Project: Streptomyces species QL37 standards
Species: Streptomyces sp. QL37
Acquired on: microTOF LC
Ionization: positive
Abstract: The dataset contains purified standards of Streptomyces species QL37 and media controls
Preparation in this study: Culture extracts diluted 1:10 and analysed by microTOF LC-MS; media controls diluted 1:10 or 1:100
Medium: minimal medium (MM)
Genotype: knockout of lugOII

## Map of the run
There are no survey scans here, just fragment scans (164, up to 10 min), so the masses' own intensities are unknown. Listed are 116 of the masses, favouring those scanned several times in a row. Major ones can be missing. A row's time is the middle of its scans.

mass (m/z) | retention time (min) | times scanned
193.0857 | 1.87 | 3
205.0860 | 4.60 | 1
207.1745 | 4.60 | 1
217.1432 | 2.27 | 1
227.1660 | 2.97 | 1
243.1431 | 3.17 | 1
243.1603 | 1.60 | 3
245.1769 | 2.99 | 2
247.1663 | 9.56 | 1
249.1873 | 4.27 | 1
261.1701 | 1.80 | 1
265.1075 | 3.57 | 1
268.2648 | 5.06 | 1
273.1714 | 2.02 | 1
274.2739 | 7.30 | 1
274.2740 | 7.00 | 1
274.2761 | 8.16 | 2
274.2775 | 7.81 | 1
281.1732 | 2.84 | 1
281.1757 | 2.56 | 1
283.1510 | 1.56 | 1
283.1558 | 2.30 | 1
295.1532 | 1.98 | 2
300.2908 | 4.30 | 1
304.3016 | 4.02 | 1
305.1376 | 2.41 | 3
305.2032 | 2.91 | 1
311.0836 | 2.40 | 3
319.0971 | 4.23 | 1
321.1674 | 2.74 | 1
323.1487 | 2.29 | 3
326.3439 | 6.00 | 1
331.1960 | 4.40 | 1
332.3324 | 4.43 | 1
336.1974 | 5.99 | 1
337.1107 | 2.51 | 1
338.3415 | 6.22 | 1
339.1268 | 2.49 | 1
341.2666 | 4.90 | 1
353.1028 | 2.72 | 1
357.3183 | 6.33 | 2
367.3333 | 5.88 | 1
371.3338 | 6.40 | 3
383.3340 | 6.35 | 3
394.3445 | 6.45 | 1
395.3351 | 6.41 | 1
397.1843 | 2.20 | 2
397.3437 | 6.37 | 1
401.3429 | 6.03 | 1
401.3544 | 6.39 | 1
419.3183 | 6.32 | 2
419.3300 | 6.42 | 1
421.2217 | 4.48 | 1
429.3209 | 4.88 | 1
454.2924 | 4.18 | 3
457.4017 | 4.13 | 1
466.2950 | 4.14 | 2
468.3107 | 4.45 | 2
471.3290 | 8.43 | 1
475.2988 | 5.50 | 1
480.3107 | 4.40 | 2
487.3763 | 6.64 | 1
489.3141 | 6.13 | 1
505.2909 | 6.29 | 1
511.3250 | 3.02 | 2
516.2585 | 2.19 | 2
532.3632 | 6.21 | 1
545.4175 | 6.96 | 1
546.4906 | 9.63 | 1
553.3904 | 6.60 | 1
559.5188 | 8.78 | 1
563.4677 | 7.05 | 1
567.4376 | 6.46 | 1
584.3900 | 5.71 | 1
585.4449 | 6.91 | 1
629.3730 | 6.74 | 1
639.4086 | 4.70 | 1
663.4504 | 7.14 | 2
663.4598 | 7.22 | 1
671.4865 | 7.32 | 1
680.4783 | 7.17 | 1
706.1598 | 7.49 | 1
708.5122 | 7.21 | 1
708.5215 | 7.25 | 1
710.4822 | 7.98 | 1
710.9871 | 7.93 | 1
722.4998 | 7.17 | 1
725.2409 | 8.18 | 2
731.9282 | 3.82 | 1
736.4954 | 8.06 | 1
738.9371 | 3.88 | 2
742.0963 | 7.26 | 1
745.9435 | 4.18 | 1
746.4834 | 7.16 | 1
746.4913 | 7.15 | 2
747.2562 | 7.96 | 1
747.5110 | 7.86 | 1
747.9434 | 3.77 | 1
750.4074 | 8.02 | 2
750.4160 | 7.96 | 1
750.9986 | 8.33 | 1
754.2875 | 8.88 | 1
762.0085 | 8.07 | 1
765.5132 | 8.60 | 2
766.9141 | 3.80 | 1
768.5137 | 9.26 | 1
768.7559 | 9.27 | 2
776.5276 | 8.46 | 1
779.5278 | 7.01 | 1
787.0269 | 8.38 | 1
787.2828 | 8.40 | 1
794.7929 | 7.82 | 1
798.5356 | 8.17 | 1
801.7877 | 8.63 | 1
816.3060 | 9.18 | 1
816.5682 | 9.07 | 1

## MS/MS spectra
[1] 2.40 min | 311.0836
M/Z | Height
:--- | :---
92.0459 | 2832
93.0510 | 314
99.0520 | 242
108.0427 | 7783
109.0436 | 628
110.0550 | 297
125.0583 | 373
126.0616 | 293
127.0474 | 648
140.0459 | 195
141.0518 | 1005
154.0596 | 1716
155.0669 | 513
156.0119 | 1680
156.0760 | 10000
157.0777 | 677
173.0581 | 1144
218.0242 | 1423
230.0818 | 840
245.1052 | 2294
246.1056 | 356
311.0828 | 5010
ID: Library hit: Sulfadimethoxine; C12H14N4O4S; [M+H]+; S(=O)(=O)(Nc1cc(OC)nc(OC)n1)c1ccc(N)cc1. Alternative with the same formula: Sulfadoxine (COc1ncnc(NS(=O)(=O)c2ccc(N)cc2)c1OC). Compound class: Benzene and substituted derivatives.

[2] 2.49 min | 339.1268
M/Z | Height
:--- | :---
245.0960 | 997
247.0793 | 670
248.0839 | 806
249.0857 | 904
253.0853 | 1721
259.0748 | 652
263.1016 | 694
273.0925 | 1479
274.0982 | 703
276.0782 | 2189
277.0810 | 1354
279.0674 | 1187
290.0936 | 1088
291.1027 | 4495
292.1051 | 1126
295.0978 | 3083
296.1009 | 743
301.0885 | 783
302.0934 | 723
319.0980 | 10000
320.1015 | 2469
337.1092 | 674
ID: Assigned ions: 295.0978 C18H15O4+, 291.1027 C19H15O3+, 273.0925 C19H13O2+, 253.0853 C16H13O3+. Likely formula C20H18O5 ([M+H]+, ion C20H19O5+). Estimated probability 0.79.

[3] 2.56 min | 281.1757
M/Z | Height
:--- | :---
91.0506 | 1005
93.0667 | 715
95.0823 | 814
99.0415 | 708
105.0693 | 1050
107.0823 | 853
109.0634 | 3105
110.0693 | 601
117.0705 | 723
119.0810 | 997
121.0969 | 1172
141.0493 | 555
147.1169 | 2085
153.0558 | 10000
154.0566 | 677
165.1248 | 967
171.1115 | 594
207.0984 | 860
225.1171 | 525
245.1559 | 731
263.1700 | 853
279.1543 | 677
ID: Likely formula C16H24O4 ([M+H]+, ion C16H25O4+). Estimated probability 0.89.
Candidates for C16H24O4 [M+H]+, with the chance of each:
  Myxostiolide, C=C1CC(CCCCCCC)OC2OC(=O)C(OC)=C12: 0.15
  Fusarester D, CCC(CO)CC(C)C=C(C)c1cc(=O)cc(OC)o1: 0.07
  none of these: 0.78

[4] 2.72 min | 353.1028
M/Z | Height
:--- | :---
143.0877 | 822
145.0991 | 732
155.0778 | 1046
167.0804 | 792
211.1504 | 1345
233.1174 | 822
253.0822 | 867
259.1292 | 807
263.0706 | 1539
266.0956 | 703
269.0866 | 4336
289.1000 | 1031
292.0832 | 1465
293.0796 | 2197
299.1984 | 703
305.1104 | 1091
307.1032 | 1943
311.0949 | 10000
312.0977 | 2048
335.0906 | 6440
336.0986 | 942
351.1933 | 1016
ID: Fragments: 335.0906 C20H15O5+, 311.0949 C18H15O5+, 293.0796 C18H13O4+, 263.0706 C17H11O3+. Likely formula C20H16O6 ([M+H]+, ion C20H17O6+). Estimated probability 0.91.
Candidates for C20H16O6 [M+H]+, with the chance of each:
  COc1cccc2c1C(=O)c1c(O)cc3c(c1C2=O)C(=O)CC(C)(O)C3: 0.46
  CCC1(O)CC(=O)c2c(cc(O)c3c2C(=O)c2cccc(O)c2C3=O)C1: 0.09
  none of these: 0.45

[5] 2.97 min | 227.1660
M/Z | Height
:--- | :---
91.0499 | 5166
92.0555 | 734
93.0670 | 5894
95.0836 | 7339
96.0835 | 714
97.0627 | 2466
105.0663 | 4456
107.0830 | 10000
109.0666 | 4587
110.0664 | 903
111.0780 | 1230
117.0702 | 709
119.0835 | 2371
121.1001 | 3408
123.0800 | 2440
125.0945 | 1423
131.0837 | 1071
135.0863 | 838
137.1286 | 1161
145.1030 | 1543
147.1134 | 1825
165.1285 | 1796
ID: Assigned product ions: 121.1001 C9H13+, 109.0666 C7H9O+, 95.0836 C7H11+. Likely formula C13H22O3 ([M+H]+, ion C13H23O3+). Some main peaks are unassigned, so the spectrum may be mixed.

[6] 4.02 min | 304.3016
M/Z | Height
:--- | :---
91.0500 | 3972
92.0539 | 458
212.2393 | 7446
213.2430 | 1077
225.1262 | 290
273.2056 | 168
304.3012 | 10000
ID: Benzododecinium, CCCCCCCCCCCC[N+](C)(C)Cc1ccccc1 or a close isomer (C21H38N, [M]+). Estimated probability 0.97. Class: Benzene and substituted derivatives.

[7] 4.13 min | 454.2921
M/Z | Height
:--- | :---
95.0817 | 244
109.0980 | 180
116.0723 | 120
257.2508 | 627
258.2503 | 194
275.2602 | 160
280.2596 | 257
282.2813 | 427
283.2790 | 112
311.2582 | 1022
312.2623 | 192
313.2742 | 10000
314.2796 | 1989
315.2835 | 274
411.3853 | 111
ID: C21H44NO7P, [M+H]+: LPE 16:0 or an isomer (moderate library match). The spectrum gives chain length, not branching or attachment site. Belongs to lysophosphatidylethanolamine.

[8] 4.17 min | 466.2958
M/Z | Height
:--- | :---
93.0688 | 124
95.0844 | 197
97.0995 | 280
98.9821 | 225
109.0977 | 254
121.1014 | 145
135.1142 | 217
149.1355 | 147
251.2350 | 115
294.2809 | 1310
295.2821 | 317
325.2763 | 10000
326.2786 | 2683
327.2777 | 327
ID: Assigned product ions: 325.2763 C20H37O3+, 294.2809 C19H36NO+. LPE 17:1, C22H44NO7P, [M+H]+; lysophosphatidylethanolamine by its class-specific fragments. Double-bond position and branching are not determined.

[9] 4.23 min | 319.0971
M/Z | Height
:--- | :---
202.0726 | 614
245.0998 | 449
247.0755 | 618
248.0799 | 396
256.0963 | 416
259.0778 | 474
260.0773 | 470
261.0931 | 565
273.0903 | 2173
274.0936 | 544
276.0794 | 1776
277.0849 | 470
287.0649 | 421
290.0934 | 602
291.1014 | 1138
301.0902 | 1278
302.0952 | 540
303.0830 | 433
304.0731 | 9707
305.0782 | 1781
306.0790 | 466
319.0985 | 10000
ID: Neutral losses: CO to 291.1014, CH2O2 to 273.0903. Likely formula C20H14O4 ([M+H]+, ion C20H15O4+). Estimated probability 0.79.

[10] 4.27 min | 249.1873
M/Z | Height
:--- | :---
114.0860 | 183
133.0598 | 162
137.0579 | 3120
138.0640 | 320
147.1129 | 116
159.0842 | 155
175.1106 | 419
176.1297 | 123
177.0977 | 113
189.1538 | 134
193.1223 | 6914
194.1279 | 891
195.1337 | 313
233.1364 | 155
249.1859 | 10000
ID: Neutral losses: C4H8 to 193.1223. [M+H]+ of C16H24O2, probably 3',5'-Bis(tert-butyl)-4'-hydroxyacetophenone, CC(=O)c1cc(C(C)(C)C)c(O)c(C(C)(C)C)c1. Estimated probability 0.85.
Candidates for C16H24O2 [M+H]+, with the chance of each:
  3',5'-Bis(tert-butyl)-4'-hydroxyacetophenone, CC(=O)c1cc(C(C)(C)C)c(O)c(C(C)(C)C)c1: 0.85
  1-(3,5-dibutyl-4-hydroxyphenyl)ethanone, CCCCc1cc(C(C)=O)cc(CCCC)c1O: 0.04
  none of these: 0.11

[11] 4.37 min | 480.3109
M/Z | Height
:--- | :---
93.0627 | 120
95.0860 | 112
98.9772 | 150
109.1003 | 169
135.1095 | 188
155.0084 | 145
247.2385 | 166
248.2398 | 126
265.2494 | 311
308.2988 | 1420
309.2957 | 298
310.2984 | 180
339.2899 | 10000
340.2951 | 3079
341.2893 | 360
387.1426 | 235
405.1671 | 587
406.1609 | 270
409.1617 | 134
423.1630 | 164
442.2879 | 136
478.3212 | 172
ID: [M+H]+ of LPE 18:1, C23H46NO7P (rule-based lipid annotation).

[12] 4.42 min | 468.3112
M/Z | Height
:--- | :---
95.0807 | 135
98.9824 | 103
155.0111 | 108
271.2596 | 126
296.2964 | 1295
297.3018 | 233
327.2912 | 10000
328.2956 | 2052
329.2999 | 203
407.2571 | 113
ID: Level 3: LPE 17:0 | C22H46NO7P | [M+H]+. The spectrum gives chain length, not branching or attachment site.

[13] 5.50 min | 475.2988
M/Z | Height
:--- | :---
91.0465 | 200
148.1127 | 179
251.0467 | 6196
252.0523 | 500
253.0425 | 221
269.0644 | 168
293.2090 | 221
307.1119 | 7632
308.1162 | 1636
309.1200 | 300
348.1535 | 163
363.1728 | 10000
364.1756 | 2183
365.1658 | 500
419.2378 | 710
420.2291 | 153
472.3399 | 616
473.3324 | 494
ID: [M+H]+ of C28H43O4P; best candidate, uncertain: bis(2,4-ditert-butylphenyl) hydrogen phosphate, CC(C)(C)c1ccc(OP(=O)(O)Oc2ccc(C(C)(C)C)cc2C(C)(C)C)c(C(C)(C)C)c1. Estimated probability 0.57. Class: Organic phosphoric acids and derivatives.
Candidates for C28H43O4P [M+H]+, with the chance of each:
  bis(2,4-ditert-butylphenyl) hydrogen phosphate, CC(C)(C)c1ccc(OP(=O)(O)Oc2ccc(C(C)(C)C)cc2C(C)(C)C)c(C(C)(C)C)c1: 0.57
  none of these: 0.43

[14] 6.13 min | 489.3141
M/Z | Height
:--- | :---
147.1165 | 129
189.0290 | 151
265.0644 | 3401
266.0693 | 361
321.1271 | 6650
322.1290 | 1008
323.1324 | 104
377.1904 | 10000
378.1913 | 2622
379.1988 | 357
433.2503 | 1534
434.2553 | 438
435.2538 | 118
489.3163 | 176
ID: Fragment formulas: 433.2503 C25H38O4P+, 377.1904 C21H30O4P+, 321.1271 C17H22O4P+. Likely formula C29H45O4P ([M+H]+, ion C29H46O4P+). Estimated probability 0.96. Class: Organic phosphoric acids and derivatives.

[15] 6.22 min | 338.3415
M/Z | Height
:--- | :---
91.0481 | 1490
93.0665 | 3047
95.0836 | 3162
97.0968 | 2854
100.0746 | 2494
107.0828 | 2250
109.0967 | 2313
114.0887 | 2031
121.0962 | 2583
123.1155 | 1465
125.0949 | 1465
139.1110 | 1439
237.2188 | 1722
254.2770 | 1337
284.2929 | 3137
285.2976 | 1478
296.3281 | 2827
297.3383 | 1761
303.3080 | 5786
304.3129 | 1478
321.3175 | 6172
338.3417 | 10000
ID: Neutral losses: C2H2O to 296.3281. Likely the lipid FA 22:1 amide (C22H43NO, [M+H]+). Estimated probability 0.89.

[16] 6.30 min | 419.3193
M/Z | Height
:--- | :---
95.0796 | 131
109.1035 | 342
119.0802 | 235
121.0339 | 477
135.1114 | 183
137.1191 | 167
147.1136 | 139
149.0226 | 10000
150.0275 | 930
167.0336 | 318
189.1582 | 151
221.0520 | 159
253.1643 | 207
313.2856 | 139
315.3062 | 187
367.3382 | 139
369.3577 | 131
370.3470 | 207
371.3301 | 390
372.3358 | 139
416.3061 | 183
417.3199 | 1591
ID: Tentatively Diisononyl phthalate, CC(C)CCCCCCOC(=O)c1ccccc1C(=O)OCCCCCCC(C)C or a related isomer (C26H42O4, [M+H]+). A better scan would help confirm this. Estimated probability 0.52.

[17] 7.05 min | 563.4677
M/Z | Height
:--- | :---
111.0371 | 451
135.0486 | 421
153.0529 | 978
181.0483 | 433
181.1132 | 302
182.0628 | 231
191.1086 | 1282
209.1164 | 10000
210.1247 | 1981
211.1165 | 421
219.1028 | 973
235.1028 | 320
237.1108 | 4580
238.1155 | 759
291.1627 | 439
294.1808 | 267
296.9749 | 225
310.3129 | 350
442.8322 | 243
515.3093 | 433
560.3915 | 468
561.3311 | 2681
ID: Likely formula C35H62O5 ([M+H]+, ion C35H63O5+). A better scan would help confirm this. Estimated probability 0.90.

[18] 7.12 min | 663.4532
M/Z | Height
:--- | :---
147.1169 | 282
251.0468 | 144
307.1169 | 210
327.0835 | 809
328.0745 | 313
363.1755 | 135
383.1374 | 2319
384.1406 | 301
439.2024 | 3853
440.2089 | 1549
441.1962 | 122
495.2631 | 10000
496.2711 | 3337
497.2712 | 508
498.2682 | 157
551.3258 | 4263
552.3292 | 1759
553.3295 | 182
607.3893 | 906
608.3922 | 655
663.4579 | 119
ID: Tris(2,4-di-tert-butylphenyl)phosphate, C42H63O4P, [M+H]+, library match (level 2). SMILES CC(C)(C)c1ccc(OP(=O)(Oc2ccc(C(C)(C)C)cc2C(C)(C)C)Oc2ccc(C(C)(C)C)cc2C(C)(C)C)c(C(C)(C)C)c1. Compound class: Organic phosphoric acids and derivatives.

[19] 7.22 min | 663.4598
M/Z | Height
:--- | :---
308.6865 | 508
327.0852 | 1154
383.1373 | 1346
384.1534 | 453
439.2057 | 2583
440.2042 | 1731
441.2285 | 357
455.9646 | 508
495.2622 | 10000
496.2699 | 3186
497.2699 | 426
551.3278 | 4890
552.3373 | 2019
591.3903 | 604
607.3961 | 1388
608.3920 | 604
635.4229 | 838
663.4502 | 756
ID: Neutral losses: C4H8 to 607.3961. [M+H]+ of C42H63O4P, probably Tris(2,4-di-tert-butylphenyl)phosphate, CC(C)(C)c1ccc(OP(=O)(Oc2ccc(C(C)(C)C)cc2C(C)(C)C)Oc2ccc(C(C)(C)C)cc2C(C)(C)C)c(C(C)(C)C)c1. Estimated probability 0.83. Class: Organic phosphoric acids and derivatives.
Candidates for C42H63O4P [M+H]+, with the chance of each:
  Tris(2,4-di-tert-butylphenyl)phosphate, CC(C)(C)c1ccc(OP(=O)(Oc2ccc(C(C)(C)C)cc2C(C)(C)C)Oc2ccc(C(C)(C)C)cc2C(C)(C)C)c(C(C)(C)C)c1: 0.83
  none of these: 0.17

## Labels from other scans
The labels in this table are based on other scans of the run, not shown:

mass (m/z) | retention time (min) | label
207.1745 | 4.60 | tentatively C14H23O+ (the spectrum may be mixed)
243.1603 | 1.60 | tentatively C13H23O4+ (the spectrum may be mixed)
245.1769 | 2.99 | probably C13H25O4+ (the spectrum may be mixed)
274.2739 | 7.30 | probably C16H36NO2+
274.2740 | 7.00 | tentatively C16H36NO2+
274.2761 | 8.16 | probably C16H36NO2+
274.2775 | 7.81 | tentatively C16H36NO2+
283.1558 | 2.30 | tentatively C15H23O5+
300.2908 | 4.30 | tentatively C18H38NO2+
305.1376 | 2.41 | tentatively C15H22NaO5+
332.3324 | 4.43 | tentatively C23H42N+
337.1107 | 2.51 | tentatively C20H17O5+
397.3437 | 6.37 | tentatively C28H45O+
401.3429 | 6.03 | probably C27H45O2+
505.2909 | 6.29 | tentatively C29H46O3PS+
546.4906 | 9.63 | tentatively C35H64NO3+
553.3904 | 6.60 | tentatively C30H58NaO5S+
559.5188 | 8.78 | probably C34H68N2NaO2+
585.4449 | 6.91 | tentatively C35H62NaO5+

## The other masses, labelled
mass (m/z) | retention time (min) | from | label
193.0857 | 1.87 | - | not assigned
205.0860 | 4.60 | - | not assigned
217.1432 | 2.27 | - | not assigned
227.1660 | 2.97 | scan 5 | probably C13H22O3 [M+H]+ (the spectrum may be mixed)
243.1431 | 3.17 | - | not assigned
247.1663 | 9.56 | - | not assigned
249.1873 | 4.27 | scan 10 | likely 3',5'-Bis(tert-butyl)-4'-hydroxyacetophenone, C16H24O2 [M+H]+, usually a lab contaminant
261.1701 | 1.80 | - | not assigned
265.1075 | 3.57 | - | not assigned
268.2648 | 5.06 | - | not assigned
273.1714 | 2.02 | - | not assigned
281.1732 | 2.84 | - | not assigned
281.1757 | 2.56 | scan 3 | probably C16H24O4 [M+H]+
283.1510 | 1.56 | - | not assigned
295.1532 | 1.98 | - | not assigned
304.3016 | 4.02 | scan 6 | Benzododecinium or an isomer, C21H38N [M]+, usually a lab contaminant
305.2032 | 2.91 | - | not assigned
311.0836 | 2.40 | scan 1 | putatively Sulfadimethoxine or an isomer, C12H14N4O4S [M+H]+, often an added standard
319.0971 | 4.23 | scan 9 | probably C20H14O4 [M+H]+
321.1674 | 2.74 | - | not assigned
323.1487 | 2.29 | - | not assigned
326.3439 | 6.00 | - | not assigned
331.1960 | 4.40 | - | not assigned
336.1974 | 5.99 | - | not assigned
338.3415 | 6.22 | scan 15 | likely FA 22:1 amide, C22H43NO [M+H]+, usually a lab contaminant
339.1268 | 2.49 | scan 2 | probably C20H18O5 [M+H]+
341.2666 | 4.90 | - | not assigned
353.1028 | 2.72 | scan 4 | probably C20H16O6 [M+H]+
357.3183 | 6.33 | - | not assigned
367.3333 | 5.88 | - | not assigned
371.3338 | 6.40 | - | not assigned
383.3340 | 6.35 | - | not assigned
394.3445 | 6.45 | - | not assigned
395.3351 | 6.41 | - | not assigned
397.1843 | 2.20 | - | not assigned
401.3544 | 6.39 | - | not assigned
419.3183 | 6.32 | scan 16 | tentatively Diisononyl phthalate or an isomer, C26H42O4 [M+H]+, usually a lab contaminant
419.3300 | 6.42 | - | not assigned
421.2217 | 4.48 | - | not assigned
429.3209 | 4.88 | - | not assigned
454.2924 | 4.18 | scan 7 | tentatively LPE 16:0 or an isomer, C21H44NO7P [M+H]+
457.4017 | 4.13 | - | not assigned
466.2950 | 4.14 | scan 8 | LPE 17:1, C22H44NO7P [M+H]+
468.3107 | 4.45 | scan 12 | LPE 17:0, C22H46NO7P [M+H]+
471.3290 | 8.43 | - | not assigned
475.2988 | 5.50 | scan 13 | tentatively bis(2,4-ditert-butylphenyl) hydrogen phosphate, C28H43O4P [M+H]+, usually a lab contaminant
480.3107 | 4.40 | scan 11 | LPE 18:1, C23H46NO7P [M+H]+
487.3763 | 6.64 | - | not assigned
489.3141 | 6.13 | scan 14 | probably C29H45O4P [M+H]+
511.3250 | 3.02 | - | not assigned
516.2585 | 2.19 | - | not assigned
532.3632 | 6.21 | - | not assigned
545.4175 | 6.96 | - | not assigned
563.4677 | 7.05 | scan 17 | probably C35H62O5 [M+H]+
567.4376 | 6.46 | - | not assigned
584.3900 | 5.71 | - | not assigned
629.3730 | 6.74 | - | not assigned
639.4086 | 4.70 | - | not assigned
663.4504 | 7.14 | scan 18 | putatively Tris(2,4-di-tert-butylphenyl)phosphate, C42H63O4P [M+H]+, usually a lab contaminant
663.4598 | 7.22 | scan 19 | likely Tris(2,4-di-tert-butylphenyl)phosphate, C42H63O4P [M+H]+, usually a lab contaminant
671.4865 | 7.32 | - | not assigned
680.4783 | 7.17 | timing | probably [M+NH4]+ of the molecule that gives 663.4504 (putatively Tris(2,4-di-tert-butylphenyl)phosphate), usually a lab contaminant
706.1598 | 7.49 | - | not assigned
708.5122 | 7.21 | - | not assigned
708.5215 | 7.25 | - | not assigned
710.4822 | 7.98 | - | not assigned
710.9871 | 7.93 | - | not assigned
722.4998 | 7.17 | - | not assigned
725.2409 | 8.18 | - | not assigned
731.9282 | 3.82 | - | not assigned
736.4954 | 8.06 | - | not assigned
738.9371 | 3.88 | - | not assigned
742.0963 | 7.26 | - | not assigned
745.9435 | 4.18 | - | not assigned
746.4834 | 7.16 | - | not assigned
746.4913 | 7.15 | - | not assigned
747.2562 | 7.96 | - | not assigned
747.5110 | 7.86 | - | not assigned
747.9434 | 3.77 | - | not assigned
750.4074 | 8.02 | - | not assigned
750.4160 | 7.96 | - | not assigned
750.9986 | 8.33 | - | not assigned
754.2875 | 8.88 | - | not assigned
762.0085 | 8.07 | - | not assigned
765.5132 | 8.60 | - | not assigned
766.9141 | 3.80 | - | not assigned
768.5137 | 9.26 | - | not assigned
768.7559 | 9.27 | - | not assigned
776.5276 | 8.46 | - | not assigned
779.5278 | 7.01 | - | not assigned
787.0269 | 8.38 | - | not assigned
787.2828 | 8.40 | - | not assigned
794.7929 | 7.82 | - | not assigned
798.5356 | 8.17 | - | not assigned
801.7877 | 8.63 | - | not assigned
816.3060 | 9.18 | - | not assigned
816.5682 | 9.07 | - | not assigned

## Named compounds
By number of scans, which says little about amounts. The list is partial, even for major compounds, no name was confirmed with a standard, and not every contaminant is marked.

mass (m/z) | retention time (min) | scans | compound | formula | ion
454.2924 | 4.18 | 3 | tentatively LPE 16:0 or an isomer | C21H44NO7P | [M+H]+
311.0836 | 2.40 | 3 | putatively Sulfadimethoxine or an isomer, often an added standard | C12H14N4O4S | [M+H]+
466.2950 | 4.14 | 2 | LPE 17:1 | C22H44NO7P | [M+H]+
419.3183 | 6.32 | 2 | tentatively Diisononyl phthalate or an isomer, usually a lab contaminant | C26H42O4 | [M+H]+
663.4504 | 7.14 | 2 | putatively Tris(2,4-di-tert-butylphenyl)phosphate, usually a lab contaminant | C42H63O4P | [M+H]+
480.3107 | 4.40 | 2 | LPE 18:1 | C23H46NO7P | [M+H]+
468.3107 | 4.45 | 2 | LPE 17:0 | C22H46NO7P | [M+H]+
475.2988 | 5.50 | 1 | tentatively bis(2,4-ditert-butylphenyl) hydrogen phosphate, usually a lab contaminant | C28H43O4P | [M+H]+
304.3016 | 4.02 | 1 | Benzododecinium or an isomer, usually a lab contaminant | C21H38N | [M]+
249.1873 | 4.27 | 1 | likely 3',5'-Bis(tert-butyl)-4'-hydroxyacetophenone, usually a lab contaminant | C16H24O2 | [M+H]+
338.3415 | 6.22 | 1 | likely FA 22:1 amide, usually a lab contaminant | C22H43NO | [M+H]+